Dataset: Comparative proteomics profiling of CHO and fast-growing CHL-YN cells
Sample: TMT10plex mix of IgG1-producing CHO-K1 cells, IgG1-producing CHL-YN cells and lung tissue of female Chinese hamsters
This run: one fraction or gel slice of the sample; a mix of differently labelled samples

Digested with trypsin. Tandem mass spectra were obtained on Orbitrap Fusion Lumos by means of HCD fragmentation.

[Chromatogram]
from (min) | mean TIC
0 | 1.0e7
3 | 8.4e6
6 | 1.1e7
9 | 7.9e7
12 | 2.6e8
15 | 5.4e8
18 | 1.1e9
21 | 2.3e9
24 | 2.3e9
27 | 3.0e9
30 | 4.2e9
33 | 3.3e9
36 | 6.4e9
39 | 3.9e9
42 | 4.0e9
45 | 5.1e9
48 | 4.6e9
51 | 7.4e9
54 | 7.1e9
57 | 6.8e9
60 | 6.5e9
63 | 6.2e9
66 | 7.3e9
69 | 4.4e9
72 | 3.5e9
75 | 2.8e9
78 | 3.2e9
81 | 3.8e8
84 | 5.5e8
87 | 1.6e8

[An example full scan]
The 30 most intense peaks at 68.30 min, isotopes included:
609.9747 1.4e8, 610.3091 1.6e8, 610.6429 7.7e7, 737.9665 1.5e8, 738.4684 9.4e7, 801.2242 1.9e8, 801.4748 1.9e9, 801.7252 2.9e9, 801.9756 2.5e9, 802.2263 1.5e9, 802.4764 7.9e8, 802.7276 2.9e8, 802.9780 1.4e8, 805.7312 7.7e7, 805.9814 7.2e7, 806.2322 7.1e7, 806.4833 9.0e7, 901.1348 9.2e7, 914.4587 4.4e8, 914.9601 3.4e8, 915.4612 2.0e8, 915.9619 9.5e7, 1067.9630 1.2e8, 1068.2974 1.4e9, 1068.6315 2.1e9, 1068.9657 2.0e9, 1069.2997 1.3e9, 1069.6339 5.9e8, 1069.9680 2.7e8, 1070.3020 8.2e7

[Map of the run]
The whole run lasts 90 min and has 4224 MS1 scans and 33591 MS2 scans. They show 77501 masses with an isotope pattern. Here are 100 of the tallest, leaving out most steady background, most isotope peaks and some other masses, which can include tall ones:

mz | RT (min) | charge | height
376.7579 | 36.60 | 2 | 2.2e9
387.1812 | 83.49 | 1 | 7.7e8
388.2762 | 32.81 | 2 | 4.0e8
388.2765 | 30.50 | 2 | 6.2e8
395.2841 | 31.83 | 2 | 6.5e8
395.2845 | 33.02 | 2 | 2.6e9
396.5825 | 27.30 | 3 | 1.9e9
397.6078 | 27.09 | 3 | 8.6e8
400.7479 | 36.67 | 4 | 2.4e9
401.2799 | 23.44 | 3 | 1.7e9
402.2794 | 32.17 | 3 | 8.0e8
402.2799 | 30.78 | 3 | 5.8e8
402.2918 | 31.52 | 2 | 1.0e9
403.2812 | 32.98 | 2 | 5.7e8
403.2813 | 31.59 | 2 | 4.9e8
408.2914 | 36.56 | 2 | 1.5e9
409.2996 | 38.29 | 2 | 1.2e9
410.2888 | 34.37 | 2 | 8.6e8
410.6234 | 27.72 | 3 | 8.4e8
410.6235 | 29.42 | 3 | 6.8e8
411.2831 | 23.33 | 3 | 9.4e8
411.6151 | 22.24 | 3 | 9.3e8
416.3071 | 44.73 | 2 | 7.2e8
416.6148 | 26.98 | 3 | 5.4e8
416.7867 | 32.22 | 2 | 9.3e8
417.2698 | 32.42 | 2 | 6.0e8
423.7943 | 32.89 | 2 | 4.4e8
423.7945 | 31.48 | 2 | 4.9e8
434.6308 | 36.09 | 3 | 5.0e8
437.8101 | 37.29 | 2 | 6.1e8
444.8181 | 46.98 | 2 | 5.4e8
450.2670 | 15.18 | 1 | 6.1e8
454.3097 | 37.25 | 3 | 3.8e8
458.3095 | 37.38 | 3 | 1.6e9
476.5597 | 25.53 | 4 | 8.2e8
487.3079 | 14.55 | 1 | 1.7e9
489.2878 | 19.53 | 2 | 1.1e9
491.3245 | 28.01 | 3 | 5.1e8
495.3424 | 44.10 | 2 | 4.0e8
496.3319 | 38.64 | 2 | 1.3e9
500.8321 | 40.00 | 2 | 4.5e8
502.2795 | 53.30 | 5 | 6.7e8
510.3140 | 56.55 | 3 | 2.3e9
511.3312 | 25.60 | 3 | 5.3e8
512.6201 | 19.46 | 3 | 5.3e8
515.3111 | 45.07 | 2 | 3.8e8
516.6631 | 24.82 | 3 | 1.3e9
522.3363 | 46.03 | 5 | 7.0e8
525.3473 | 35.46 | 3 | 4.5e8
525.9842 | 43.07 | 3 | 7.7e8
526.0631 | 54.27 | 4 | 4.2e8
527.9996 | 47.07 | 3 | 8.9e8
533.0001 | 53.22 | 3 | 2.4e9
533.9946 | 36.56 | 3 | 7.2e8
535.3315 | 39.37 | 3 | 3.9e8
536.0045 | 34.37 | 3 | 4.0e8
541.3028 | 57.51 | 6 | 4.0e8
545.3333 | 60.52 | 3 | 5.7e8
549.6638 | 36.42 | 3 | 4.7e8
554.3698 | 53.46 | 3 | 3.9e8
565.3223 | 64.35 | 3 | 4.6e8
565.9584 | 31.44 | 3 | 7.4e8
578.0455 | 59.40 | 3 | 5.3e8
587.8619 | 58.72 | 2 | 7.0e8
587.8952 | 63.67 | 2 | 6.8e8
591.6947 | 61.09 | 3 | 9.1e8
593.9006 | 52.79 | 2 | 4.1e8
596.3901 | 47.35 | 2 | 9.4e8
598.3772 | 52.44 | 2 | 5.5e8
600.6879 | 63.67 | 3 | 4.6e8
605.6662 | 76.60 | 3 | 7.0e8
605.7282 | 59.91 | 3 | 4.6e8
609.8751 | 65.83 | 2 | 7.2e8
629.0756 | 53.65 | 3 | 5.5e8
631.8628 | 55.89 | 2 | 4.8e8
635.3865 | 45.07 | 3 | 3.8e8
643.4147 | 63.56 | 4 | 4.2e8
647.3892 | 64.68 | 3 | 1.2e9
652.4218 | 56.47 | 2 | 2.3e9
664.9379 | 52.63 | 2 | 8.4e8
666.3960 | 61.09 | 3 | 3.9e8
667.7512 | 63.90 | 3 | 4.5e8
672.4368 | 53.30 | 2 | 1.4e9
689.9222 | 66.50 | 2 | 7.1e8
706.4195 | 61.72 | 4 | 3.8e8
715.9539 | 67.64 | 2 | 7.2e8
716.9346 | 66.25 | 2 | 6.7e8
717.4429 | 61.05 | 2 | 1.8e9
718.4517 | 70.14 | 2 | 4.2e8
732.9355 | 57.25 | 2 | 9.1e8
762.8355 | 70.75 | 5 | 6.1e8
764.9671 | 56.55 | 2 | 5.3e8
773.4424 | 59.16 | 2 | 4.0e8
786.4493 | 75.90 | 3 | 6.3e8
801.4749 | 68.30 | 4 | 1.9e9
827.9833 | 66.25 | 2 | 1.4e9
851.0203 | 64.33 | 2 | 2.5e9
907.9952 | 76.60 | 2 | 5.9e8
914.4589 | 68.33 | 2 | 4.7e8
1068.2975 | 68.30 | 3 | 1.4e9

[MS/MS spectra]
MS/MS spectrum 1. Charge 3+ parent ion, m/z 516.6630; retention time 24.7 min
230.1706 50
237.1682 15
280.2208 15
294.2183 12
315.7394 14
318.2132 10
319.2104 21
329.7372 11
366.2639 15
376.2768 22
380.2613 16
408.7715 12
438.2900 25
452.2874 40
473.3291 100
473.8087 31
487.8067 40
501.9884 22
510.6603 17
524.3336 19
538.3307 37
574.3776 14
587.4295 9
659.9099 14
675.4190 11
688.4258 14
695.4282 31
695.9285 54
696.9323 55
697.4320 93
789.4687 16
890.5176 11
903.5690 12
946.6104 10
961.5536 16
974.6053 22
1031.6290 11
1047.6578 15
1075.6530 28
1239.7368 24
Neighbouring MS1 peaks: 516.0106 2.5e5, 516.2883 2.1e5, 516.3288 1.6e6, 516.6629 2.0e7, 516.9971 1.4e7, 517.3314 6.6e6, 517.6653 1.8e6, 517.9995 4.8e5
First choice: [TMT6plex]-K[TMT6plex]ATGSATPK[TMT6plex]
Conf.: secure
Protein: a variant or close relative of Histone H2A type 1 (I79_008702, G3HDT6)
Fragment annotation:
473.3291: y2
230.1706: intact tag
452.2874: b5 2+
487.8067: b6 2+
538.3307: b7 2+
1075.6530: b7
376.2768: y1
974.6053: b6
510.6603: precursor-H2O 3+
789.4687: y6
380.2613: b3 2+
961.5536: y8
1047.6578: a7
237.1682: y2 2+
574.3776: y3
294.2183: b1 2+
408.7715: b4 2+
903.5690: b5
890.5176: y7
329.7372: b2 2+
946.6104: a6
587.4295: b1

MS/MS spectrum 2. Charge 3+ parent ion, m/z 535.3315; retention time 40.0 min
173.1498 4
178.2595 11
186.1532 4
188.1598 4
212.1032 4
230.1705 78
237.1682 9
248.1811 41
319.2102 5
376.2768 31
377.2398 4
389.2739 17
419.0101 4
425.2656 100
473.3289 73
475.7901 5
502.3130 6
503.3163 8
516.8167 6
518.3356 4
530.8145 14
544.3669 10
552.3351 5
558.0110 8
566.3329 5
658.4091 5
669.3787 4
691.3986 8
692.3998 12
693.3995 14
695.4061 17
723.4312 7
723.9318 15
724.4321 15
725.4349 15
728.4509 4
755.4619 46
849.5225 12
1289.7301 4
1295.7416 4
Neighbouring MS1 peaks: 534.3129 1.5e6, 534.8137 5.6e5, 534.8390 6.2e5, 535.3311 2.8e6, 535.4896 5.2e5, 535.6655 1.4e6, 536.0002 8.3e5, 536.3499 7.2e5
First choice: [TMT6plex]-FK[TMT6plex]DPNAPK[TMT6plex]
Conf.: secure
Protein: High mobility group protein B1 (HMGB1, P07156)
Fragment annotation:
425.2656: b3 2+
230.1705: intact tag
473.3289: y2
755.4619: y5
376.2768: y1
530.8145: b5 2+
849.5225: b3
544.3669: y3
237.1682: y2 2+
658.4091: y4
566.3329: b6 2+
377.2398: b1
212.1032: internal PN

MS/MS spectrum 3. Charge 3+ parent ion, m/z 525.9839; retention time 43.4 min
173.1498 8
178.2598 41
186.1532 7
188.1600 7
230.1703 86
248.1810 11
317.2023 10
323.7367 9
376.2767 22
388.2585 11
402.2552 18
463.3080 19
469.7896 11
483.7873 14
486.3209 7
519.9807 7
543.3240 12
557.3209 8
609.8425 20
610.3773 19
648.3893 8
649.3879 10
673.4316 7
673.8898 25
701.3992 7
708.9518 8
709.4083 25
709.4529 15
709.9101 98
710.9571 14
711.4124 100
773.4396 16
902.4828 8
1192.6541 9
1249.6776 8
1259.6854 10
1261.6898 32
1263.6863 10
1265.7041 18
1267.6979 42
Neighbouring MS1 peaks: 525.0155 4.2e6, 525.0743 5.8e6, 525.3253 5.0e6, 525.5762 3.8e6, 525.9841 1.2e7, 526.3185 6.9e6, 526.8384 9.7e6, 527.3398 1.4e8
First choice: [TMT6plex]-SK[TMT6plex]EYFSK[TMT6plex]
Conf.: secure
Protein: Peroxiredoxin-1 (PRDX1, Q9JKY1) (or a close relative)
Fragment annotation:
230.1703: intact tag
376.2767: y1
463.3080: y2
610.3773: y3
402.2552: b3 2+
773.4396: y4
483.7873: b4 2+
317.2023: b1
902.4828: y5
557.3209: b5 2+
519.9807: precursor-H2O 3+

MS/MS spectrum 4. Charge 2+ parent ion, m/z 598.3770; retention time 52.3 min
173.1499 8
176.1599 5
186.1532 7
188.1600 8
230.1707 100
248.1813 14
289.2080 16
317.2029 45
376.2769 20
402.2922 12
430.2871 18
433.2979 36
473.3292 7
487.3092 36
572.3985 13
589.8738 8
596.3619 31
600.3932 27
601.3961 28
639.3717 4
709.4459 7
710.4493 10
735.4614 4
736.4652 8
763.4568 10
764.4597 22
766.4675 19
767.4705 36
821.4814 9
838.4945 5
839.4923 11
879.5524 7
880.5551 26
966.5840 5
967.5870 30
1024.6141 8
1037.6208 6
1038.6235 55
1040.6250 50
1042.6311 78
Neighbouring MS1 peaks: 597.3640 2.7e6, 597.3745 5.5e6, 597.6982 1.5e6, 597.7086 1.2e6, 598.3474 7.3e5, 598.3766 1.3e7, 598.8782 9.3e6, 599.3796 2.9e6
First choice: [TMT6plex]-SLGLYGK[TMT6plex]
Conf.: secure
Protein: Glutathione S-transferase (Gstp1, A0A8C2MT86)
Fragment annotation:
230.1707: intact tag
317.2029: b1
433.2979: y2
487.3092: b3
596.3619: y3
600.3932: b4
376.2769: y1
766.4675: y5
430.2871: b2
289.2080: a1
572.3985: a4
402.2922: a2
763.4568: b5
879.5524: y6
709.4459: y4
735.4614: a5

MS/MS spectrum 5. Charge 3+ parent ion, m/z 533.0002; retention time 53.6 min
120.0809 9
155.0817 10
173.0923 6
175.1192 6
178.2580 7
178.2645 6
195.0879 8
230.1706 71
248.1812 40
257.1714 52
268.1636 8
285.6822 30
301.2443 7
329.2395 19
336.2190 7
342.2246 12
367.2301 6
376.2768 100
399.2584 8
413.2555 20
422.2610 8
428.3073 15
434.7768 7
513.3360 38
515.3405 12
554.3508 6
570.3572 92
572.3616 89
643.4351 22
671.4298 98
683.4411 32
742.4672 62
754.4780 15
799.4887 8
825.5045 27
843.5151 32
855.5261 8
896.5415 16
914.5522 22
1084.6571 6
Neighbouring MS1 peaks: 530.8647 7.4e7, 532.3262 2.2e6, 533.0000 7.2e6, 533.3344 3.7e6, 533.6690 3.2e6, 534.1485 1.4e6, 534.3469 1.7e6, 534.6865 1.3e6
First choice: [TMT6plex]-VVSGVATALGHK[TMT6plex]
Conf.: secure
Protein: a variant or close relative of Olfactory receptor 52Z1-like protein (H671_3g10101, A0A061I7G5)
Fragment annotation:
376.2768: y1
671.4298: b5
570.3572: y3
572.3616: b4
230.1706: intact tag
742.4672: b6
257.1714: y2 2+
513.3360: y2
843.5151: b7
683.4411: y4
285.6822: y3 2+
825.5045: b7-H2O
643.4351: a5
914.5522: b8
329.2395: b1
896.5415: b8-H2O
754.4780: y5
428.3073: b2
342.2246: y4 2+
515.3405: b3
155.0817: internal AT-H2O
195.0879: internal GH
855.5261: y6
301.2443: a1
173.0923: internal AT
1084.6571: b10
554.3508: b4-H2O

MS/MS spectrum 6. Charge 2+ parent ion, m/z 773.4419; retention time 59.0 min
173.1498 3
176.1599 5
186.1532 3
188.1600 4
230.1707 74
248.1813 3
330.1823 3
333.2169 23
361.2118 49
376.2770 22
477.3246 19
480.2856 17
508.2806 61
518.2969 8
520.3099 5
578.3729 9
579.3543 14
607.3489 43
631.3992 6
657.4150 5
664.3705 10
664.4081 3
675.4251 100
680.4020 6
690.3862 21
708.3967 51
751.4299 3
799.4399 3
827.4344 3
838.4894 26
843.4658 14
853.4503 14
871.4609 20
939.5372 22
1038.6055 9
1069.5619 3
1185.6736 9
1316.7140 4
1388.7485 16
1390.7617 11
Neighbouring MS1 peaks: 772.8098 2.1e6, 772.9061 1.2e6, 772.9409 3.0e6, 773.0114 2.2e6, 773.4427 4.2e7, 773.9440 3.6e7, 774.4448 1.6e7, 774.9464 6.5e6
First choice: [TMT6plex]-MFVTYPTTK[TMT6plex]
Conf.: secure
Protein: Hemoglobin subunit alpha (LOC113836650, G3HBR8) (or a close relative)
Fragment annotation:
675.4251: y4
230.1707: intact tag
508.2806: b2
708.3967: b4
361.2118: b1
607.3489: b3
838.4894: y5
333.2169: a1
376.2770: y1
939.5372: y6
690.3862: b4-H2O
871.4609: b5
477.3246: y2
480.2856: a2
843.4658: a5
853.4503: b5-H2O
579.3543: a3
1038.6055: y7
1185.6736: y8
578.3729: y3
680.4020: a4
657.4150: y4-H2O
1069.5619: b7

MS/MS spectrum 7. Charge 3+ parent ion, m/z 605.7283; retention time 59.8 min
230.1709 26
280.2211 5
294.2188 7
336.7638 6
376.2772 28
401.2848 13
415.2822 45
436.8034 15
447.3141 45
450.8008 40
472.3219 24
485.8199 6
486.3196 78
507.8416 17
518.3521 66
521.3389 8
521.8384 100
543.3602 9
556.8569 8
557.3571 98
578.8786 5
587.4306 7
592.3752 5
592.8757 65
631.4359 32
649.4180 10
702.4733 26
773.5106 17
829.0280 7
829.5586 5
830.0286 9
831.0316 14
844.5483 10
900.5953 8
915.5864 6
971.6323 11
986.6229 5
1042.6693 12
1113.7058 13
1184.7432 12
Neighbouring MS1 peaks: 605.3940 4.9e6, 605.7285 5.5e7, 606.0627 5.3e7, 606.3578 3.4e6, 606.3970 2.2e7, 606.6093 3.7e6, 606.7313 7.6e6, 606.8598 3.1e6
First choice: [TMT6plex]-K[TMT6plex]LEAAAAALAAK[TMT6plex]
Conf.: secure
Protein: Large ribosomal subunit protein uL4 (Rpl4, A0A9J7FZF7)
Fragment annotation:
521.8384: b6 2+
557.3571: b7 2+
486.3196: b5 2+
518.3521: y3
592.8757: b8 2+
415.2822: b3 2+
447.3141: y2
450.8008: b4 2+
631.4359: y4
376.2772: y1
702.4733: y5
230.1709: intact tag
773.5106: y6
1113.7058: b7
1042.6693: b6
1184.7432: b8
971.6323: b5
844.5483: y7
649.4180: b9 2+
900.5953: b4
294.2188: b1 2+
587.4306: b1
915.5864: y8
986.6229: y9
829.5586: b3

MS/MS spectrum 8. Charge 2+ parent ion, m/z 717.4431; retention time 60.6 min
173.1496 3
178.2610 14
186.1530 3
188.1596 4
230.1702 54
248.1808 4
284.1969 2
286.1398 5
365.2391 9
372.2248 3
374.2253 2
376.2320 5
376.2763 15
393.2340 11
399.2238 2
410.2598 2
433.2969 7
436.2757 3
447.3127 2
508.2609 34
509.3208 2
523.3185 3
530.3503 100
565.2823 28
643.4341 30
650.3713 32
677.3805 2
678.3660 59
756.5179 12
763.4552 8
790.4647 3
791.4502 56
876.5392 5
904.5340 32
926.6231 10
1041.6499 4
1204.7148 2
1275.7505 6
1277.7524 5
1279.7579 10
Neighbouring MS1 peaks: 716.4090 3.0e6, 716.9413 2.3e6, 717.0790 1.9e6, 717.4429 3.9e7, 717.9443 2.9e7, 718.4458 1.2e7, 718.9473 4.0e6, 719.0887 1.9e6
First choice: [TMT6plex]-YDGIILPGK[TMT6plex]
Conf.: secure
Protein: Large ribosomal subunit protein uL5 (LOC113833473, A0A9J7F991)
Fragment annotation:
530.3503: y3
678.3660: b4
791.4502: b5
230.1702: intact tag
508.2609: b2
650.3713: a4
904.5340: b6
643.4341: y4
565.2823: b3
376.2763: y1
756.5179: y5
393.2340: b1
926.6231: y7
365.2391: a1
763.4552: a5
433.2969: y2
876.5392: a6
286.1398: internal DGI
1041.6499: y8
284.1969: internal GII
399.2238: internal DGII

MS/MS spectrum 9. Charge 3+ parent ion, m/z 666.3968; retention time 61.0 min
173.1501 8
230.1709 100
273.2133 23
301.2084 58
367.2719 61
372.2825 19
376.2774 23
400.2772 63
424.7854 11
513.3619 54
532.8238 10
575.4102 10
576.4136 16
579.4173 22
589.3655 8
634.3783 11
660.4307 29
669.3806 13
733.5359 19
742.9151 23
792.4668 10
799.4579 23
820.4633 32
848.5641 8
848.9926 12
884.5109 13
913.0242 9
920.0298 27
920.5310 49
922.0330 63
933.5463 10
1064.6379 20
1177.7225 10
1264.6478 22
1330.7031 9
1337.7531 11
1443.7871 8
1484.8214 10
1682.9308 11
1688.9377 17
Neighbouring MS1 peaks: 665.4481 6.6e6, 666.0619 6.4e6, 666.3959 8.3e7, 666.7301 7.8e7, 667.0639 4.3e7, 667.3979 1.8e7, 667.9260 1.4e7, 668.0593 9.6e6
First choice: [TMT6plex]-AVLFC[Carbamidomethyl]LSEDK[TMT6plex]K[TMT6plex]
Conf.: secure
Protein: Cofilin 1, non-muscle (Cfl1, G3IDM2)
Fragment annotation:
230.1709: intact tag
400.2772: b2
367.2719: y2 2+
301.2084: b1
513.3619: b3
820.4633: b5
660.4307: b4
376.2774: y1
273.2133: a1
799.4579: y9 2+
742.9151: y8 2+
1264.6478: b9
1064.6379: y5
733.5359: y2
372.2825: a2
669.3806: y7 2+
848.9926: y10 2+
1337.7531: y7
424.7854: y3 2+
1484.8214: y8
933.5463: b6
532.8238: y5 2+
1177.7225: y6
792.4668: a5
589.3655: y6 2+
848.5641: y3

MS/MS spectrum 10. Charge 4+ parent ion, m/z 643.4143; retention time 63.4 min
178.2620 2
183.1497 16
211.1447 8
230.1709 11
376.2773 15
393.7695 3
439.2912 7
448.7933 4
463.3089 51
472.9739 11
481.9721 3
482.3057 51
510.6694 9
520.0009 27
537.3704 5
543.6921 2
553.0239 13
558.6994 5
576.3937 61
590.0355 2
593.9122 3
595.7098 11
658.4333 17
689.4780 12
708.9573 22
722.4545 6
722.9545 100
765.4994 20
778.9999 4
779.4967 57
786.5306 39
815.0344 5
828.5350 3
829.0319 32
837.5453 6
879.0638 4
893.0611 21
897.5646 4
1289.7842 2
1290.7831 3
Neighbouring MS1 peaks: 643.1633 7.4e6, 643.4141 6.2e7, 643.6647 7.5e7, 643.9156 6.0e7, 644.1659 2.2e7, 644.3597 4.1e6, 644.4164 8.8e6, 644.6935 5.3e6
First choice: [TMT6plex]-K[TMT6plex]K[TMT6plex]ELEEIVQPIISK[TMT6plex]
Conf.: secure
Protein: Endoplasmic reticulum chaperone BiP (HSPA5, G3I8R9)
Fragment annotation:
722.9545: b6 2+
576.3937: y3
779.4967: b7 2+
463.3089: y2
482.3057: b6 3+
786.5306: y5
829.0319: b8 2+
520.0009: b7 3+
893.0611: b9 2+
658.4333: b5 2+
183.1497: internal PI-CO
376.2773: y1
553.0239: b8 3+
689.4780: y4
595.7098: b9 3+
230.1709: intact tag
211.1447: internal PI
439.2912: b5 3+
537.3704: b3 2+
897.5646: y6-NH3
448.7933: y6-H2O 2+
593.9122: b4 2+
393.7695: y5 2+

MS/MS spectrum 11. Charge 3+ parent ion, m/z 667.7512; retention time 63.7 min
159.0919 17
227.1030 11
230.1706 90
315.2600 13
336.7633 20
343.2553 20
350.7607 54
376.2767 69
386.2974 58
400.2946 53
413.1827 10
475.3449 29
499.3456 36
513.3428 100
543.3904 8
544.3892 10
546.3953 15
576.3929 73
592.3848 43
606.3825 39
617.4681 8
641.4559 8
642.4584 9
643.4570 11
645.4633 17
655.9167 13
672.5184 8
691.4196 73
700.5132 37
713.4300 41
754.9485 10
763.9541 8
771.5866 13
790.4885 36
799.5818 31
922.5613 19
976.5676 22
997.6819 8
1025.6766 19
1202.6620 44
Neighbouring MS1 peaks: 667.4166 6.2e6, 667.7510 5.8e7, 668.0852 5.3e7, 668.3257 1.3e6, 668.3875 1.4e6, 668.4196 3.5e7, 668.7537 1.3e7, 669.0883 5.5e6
First choice: [TMT6plex]-LK[TMT6plex]VPEWVDTVK[TMT6plex]
Conf.: secure
Protein: Small ribosomal subunit protein eS19 (LOC113830751, A0A061HVT8)
Fragment annotation:
513.3428: b5 2+
230.1706: intact tag
691.4196: y4
576.3929: y3
376.2767: y1
350.7607: b2 2+
400.2946: b3 2+
1202.6620: y8
713.4300: b8 2+
606.3825: b6 2+
700.5132: b2
790.4885: y5
799.5818: b3
475.3449: y2
976.5676: y6
343.2553: b1
1025.6766: b5
159.0919: immonium W
655.9167: b7 2+
315.2600: a1
771.5866: a3
227.1030: internal PE
413.1827: internal PEW
754.9485: b9-H2O 2+
997.6819: a5
672.5184: a2
763.9541: b9 2+

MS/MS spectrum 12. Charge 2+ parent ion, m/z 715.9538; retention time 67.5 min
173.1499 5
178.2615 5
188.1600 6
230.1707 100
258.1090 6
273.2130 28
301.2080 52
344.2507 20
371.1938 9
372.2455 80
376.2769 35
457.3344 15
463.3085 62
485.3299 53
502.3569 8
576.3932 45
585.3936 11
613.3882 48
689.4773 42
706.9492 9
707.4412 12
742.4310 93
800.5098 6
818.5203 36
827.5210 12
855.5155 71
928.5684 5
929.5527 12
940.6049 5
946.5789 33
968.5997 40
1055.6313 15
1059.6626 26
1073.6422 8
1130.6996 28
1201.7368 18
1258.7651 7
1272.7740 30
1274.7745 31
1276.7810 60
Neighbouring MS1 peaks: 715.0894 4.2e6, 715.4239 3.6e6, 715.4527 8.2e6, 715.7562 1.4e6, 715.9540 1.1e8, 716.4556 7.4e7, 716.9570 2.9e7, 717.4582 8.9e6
First choice: [TMT6plex]-AALQELLSK[TMT6plex]
Conf.: secure
Protein: 40S ribosomal protein S25 (Rps25, A0A061I1P3)
Fragment annotation:
230.1707: intact tag
742.4310: b5
372.2455: b2
855.5155: b6
463.3085: y2
485.3299: b3
301.2080: b1
613.3882: b4
576.3932: y3
689.4773: y4
968.5997: b7
818.5203: y5
376.2769: y1
946.5789: y6
1130.6996: y8
273.2130: a1
1059.6626: y7
344.2507: a2
457.3344: a3
1055.6313: b8
929.5527: y6-NH3
707.4412: precursor-NH3 2+
827.5210: a6
585.3936: a4
706.9492: precursor-H2O 2+
371.1938: internal LQE
800.5098: y5-H2O
258.1090: internal QE
940.6049: a7
928.5684: y6-H2O

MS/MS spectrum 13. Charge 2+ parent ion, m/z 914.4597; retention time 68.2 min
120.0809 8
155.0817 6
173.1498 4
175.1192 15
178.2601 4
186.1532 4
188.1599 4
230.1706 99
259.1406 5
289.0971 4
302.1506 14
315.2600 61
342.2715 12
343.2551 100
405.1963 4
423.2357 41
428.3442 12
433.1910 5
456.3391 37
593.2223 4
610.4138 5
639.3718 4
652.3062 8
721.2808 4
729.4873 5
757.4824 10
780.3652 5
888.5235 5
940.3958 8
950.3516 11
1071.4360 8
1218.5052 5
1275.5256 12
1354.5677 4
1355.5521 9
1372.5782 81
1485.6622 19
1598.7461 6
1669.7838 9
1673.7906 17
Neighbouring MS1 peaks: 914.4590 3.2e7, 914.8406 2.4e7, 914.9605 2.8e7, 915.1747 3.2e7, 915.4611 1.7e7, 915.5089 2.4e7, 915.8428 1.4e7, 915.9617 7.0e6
First choice: [TMT6plex]-IIPGFMC[Carbamidomethyl]QGGDFTR
Conf.: secure
Protein: Peptidyl-prolyl cis-trans isomerase A (PPIA, P14851)
Fragment annotation:
343.2551: b1
230.1706: intact tag
1372.5782: y12
315.2600: a1
423.2357: y3
456.3391: b2
1485.6622: y13
175.1192: y1
302.1506: internal PGF
1275.5256: y11
428.3442: a2
757.4824: b5
1355.5521: y12-NH3
940.3958: y8
652.3062: y6
120.0809: immonium F
1071.4360: y9
155.0817: internal PG
610.4138: b4
259.1406: y2-NH3
780.3652: y7
888.5235: b6
729.4873: a5
433.1910: internal PGFM
1218.5052: y10
593.2223: internal PGFMC[Carbamidomethyl]
721.2808: internal PGFMC[Carbamidomethyl]Q
289.0971: internal C[Carbamidomethyl]Q
1354.5677: y12-H2O

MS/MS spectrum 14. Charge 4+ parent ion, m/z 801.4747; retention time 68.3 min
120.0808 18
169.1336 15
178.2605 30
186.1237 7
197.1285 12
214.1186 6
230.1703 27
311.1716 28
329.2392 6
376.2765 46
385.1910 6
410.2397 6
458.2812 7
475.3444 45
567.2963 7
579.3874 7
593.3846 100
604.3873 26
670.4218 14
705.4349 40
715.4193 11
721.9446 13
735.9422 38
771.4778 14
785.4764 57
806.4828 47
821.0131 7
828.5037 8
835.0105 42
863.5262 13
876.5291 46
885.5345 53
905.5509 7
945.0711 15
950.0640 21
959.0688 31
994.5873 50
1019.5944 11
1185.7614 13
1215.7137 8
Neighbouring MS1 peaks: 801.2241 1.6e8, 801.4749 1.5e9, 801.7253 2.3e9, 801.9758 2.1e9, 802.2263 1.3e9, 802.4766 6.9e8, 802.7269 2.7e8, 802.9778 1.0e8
First choice: [TMT6plex]-VETGVLK[TMT6plex]PGMVVTFAPVNVTTEVK[TMT6plex]
Conf.: secure
Protein: Elongation factor 1-alpha 1 (EEF1A1, P62629)
Fragment annotation:
593.3846: b7 2+
785.4764: b11 2+
885.5345: b13 2+
994.5873: b15 2+
806.4828: y5
876.5291: b13-H2O 2+
376.2765: y1
475.3444: y2
835.0105: b12 2+
705.4349: y4
735.9422: b10 2+
959.0688: b14 2+
311.1716: internal PVN
230.1703: intact tag
604.3873: y3
950.0640: b14-H2O 2+
120.0808: immonium F
169.1336: internal PV-CO
670.4218: b9 2+
1185.7614: b7
197.1285: internal PV
715.4193: b5
1019.5944: y7
1215.7137: y9
828.5037: b6
458.2812: b2
905.5509: y6
186.1237: internal VN-CO
385.1910: internal PGMV
329.2392: b1
410.2397: internal PVNV
214.1186: internal VN

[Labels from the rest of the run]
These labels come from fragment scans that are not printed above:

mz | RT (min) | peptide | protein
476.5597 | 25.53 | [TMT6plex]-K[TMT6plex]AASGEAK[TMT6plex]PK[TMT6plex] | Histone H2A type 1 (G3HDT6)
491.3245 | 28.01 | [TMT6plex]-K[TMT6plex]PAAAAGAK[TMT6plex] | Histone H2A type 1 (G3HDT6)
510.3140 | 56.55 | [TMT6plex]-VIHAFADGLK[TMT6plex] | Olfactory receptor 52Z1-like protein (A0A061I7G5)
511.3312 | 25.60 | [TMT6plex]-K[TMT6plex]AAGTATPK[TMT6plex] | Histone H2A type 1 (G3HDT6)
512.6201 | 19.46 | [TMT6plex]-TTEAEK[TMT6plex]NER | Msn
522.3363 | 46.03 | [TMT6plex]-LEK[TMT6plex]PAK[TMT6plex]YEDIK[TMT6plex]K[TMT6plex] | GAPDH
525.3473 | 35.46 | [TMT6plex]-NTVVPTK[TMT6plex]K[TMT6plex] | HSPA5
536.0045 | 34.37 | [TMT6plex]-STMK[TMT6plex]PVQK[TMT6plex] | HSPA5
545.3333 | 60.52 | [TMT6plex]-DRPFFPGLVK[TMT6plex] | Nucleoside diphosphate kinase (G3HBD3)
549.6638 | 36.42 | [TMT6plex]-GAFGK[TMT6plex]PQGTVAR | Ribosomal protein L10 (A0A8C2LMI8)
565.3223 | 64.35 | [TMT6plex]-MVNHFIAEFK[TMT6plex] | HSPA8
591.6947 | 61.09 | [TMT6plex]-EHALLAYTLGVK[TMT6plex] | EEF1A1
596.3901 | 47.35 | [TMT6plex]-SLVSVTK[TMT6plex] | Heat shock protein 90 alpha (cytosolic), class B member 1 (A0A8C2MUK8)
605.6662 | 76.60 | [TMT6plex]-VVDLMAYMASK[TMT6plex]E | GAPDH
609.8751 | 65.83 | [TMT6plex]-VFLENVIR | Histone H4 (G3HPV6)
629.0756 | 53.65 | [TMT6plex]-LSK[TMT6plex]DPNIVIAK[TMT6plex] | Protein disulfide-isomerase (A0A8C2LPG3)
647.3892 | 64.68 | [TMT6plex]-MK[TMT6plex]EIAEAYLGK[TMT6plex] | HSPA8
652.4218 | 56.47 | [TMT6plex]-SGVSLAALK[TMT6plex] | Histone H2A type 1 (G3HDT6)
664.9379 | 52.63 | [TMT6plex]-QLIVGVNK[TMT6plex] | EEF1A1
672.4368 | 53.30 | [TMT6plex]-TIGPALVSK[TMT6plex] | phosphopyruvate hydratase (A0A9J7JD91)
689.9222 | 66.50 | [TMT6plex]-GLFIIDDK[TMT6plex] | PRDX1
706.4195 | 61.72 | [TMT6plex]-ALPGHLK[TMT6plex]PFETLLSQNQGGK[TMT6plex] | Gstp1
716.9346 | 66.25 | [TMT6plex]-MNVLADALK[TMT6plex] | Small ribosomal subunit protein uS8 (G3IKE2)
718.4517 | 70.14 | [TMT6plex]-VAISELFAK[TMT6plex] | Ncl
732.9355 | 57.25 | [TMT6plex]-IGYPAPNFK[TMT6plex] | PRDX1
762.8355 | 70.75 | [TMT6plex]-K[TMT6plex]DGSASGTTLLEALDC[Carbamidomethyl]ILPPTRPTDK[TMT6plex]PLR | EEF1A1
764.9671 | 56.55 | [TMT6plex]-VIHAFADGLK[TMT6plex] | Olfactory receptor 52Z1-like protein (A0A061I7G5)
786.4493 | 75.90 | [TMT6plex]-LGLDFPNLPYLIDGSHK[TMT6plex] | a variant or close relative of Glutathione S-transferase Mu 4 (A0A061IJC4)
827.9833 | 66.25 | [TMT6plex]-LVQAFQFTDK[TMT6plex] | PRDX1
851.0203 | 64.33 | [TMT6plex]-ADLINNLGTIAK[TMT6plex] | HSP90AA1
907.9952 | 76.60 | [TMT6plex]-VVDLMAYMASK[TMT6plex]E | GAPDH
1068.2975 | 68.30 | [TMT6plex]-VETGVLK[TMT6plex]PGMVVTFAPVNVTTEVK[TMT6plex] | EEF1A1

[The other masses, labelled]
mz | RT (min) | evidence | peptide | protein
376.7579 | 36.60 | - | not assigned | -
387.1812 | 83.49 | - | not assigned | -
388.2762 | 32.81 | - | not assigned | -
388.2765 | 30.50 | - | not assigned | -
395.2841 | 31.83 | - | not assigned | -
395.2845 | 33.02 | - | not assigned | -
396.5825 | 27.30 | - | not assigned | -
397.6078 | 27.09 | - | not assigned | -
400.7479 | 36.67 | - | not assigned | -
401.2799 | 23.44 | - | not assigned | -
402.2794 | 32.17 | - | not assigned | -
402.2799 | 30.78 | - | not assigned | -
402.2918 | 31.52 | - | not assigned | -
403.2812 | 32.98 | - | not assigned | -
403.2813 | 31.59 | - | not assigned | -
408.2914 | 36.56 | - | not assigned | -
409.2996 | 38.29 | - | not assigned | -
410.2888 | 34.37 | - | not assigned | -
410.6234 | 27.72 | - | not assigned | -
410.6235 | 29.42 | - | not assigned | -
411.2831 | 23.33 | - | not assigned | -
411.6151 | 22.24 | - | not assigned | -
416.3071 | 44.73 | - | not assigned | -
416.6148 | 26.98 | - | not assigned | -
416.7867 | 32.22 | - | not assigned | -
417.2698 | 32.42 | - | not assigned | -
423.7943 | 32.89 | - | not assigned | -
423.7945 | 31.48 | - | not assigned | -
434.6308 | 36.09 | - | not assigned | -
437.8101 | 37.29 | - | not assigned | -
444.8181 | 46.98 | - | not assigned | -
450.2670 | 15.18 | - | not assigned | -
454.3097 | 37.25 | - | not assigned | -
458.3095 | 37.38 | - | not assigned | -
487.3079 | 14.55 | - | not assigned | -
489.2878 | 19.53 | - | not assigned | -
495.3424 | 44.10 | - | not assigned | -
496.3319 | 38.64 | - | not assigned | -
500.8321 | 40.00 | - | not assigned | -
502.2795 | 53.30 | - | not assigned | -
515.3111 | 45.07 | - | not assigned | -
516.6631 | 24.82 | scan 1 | [TMT6plex]-K[TMT6plex]ATGSATPK[TMT6plex] | a variant or close relative of Histone H2A type 1 (G3HDT6)
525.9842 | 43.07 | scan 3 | [TMT6plex]-SK[TMT6plex]EYFSK[TMT6plex] | PRDX1 (or a close relative)
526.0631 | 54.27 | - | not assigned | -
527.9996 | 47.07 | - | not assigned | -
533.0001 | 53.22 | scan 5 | [TMT6plex]-VVSGVATALGHK[TMT6plex] | a variant or close relative of Olfactory receptor 52Z1-like protein (A0A061I7G5)
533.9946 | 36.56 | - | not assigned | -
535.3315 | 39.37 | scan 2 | [TMT6plex]-FK[TMT6plex]DPNAPK[TMT6plex] | HMGB1
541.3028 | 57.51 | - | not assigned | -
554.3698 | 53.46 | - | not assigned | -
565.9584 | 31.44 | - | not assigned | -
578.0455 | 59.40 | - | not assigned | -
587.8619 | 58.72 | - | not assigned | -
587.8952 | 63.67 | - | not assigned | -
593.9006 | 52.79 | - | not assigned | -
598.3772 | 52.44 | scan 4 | [TMT6plex]-SLGLYGK[TMT6plex] | Gstp1
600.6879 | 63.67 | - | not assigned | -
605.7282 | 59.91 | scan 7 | [TMT6plex]-K[TMT6plex]LEAAAAALAAK[TMT6plex] | Rpl4
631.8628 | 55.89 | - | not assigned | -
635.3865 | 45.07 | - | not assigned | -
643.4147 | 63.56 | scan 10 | [TMT6plex]-K[TMT6plex]K[TMT6plex]ELEEIVQPIISK[TMT6plex] | HSPA5
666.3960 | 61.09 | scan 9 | [TMT6plex]-AVLFC[Carbamidomethyl]LSEDK[TMT6plex]K[TMT6plex] | Cfl1
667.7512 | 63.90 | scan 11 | [TMT6plex]-LK[TMT6plex]VPEWVDTVK[TMT6plex] | Small ribosomal subunit protein eS19 (A0A061HVT8)
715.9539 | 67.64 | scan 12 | [TMT6plex]-AALQELLSK[TMT6plex] | Rps25
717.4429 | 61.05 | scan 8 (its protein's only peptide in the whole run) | [TMT6plex]-YDGIILPGK[TMT6plex] | Large ribosomal subunit protein uL5 (A0A9J7F991) (rests on one peptide)
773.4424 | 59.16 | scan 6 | [TMT6plex]-MFVTYPTTK[TMT6plex] | Hemoglobin subunit alpha (G3HBR8) (or a close relative)
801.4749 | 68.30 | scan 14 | [TMT6plex]-VETGVLK[TMT6plex]PGMVVTFAPVNVTTEVK[TMT6plex] | EEF1A1
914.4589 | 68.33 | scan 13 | [TMT6plex]-IIPGFMC[Carbamidomethyl]QGGDFTR | PPIA

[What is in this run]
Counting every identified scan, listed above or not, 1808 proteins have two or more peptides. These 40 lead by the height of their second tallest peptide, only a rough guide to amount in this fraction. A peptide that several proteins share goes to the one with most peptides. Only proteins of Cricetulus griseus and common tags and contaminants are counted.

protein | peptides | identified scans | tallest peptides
Olfactory receptor 52Z1-like protein (H671_3g10101, A0A061I7G5) | 16 | 48 | 2.4e9 2.3e9 3.0e8
Histone H2A type 1 (I79_008702, G3HDT6) | 36 | 69 | 2.3e9 1.3e9 8.5e8
Histone H4 (I79_012828, G3HPV7) | 5 | 9 | 3.1e9 1.1e9 3.9e7
Elongation factor 1-alpha 1 (EEF1A1, P62629) | 31 | 110 | 1.9e9 9.1e8 8.4e8
Peroxiredoxin-1 (PRDX1, Q9JKY1) | 13 | 30 | 1.4e9 9.1e8 7.7e8
Glyceraldehyde-3-phosphate dehydrogenase (GAPDH, P17244) | 24 | 84 | 8.4e8 7.0e8 7.0e8
Nucleoside diphosphate kinase (LOC100765627, G3HBD3) | 6 | 13 | 5.8e8 5.7e8 8.3e7
Heat shock cognate 71 kDa protein (HSPA8, P19378) | 31 | 72 | 1.2e9 5.5e8 4.6e8
Peptidyl-prolyl cis-trans isomerase A (PPIA, P14851) | 13 | 21 | 8.0e8 4.7e8 2.8e8
Actin, cytoplasmic 1 (ACTB, P48975) | 16 | 39 | 9.7e8 4.5e8 2.4e8
Endoplasmic reticulum chaperone BiP (HSPA5, G3I8R9) | 16 | 40 | 4.5e8 4.2e8 4.0e8
Glutathione S-transferase (Gstp1, A0A8C2MT86) | 11 | 21 | 5.5e8 3.8e8 7.1e7
Nucleolin (Ncl, A0A8C2QPD9) | 33 | 48 | 4.2e8 3.7e8 2.7e8
Heat shock protein 90 alpha (cytosolic), class B member 1 (LOC100754792, A0A8C2MUK8) | 19 | 32 | 9.4e8 3.4e8 2.3e8
Heat shock protein HSP 90-alpha (HSP90AA1, P46633) | 23 | 47 | 2.5e9 3.3e8 3.0e8
Glutathione S-transferase Mu 4 (H671_1g2857, A0A061IJC4) | 16 | 28 | 6.3e8 2.7e8 1.2e8
Cofilin 1, non-muscle (Cfl1, G3IDM2) | 12 | 26 | 3.9e8 2.7e8 2.2e8
Protein disulfide-isomerase (A0A8C2LPG3) | 16 | 25 | 5.5e8 2.4e8 1.7e8
Small ribosomal subunit protein eS19 (LOC113830751, A0A061HVT8) | 8 | 15 | 4.5e8 2.4e8 1.7e8
60 kDa heat shock protein, mitochondrial (HSPD1, P18687) | 29 | 49 | 5.5e8 2.3e8 1.5e8
40S ribosomal protein S25 (Rps25, A0A061I1P3) | 5 | 10 | 7.2e8 2.3e8 1.1e8
Elongation factor 2 (EEF2, P09445) | 26 | 48 | 2.5e8 2.2e8 1.3e8
Tubulin alpha-1A chain (TUBA1A, P68362) (or a close relative) | 14 | 33 | 3.4e8 2.2e8 1.5e8
Moesin (Msn, A0A8C2N5H4) | 16 | 28 | 5.3e8 2.2e8 1.5e8
Transketolase (Tkt, G3GUU5) | 18 | 34 | 3.4e8 2.1e8 1.3e8
Phosphoglycerate kinase 1 (PGK1, P50310) | 18 | 32 | 3.2e8 2.1e8 1.9e8
ADP/ATP translocase (Slc25a5, A0A8C2LJ81) | 15 | 23 | 3.7e8 2.1e8 9.4e7
Pyruvate kinase (Pkm, A0A9J7K853) | 23 | 38 | 2.7e8 2.0e8 7.0e7
Large ribosomal subunit protein uL4 (Rpl4, A0A9J7FZF7) | 22 | 33 | 4.6e8 2.0e8 1.7e8
RNA helicase (LOC100769812, A0A8C2LSK1) | 16 | 29 | 2.3e8 2.0e8 1.9e8
14-3-3 protein epsilon (LOC100753603, A0A8C2LRM9) | 8 | 12 | 2.1e8 2.0e8 3.4e7
Phosphoserine aminotransferase (Psat1, A0A8C2QFJ2) | 8 | 13 | 2.2e8 1.9e8 1.8e8
Small ribosomal subunit protein uS17 (Rps11, G3I004) | 10 | 11 | 3.1e8 1.9e8 1.6e8
C-1-tetrahydrofolate synthase, cytoplasmic (H671_5g14786, A0A061HZ51) | 23 | 36 | 1.9e8 1.8e8 1.0e8
High mobility group protein B1 (HMGB1, P07156) | 13 | 33 | 3.9e8 1.8e8 1.6e8
ATP synthase subunit beta (Atp5f1b, A0A8C2MCJ6) | 12 | 22 | 2.6e8 1.8e8 1.0e8
Calreticulin (CALR, Q8K3H7) | 10 | 12 | 2.7e8 1.8e8 6.7e7
Ribosomal protein (Rpl10a, A0A8C2MZX3) | 7 | 12 | 1.8e8 1.8e8 3.7e7
Proliferation-associated protein 2G4 (Pa2g4, G3HRK0) | 9 | 17 | 1.6e8 1.6e8 9.5e7
Histone H4 (I79_012827, G3HPV6) | 6 | 10 | 7.2e8 1.6e8 5.5e7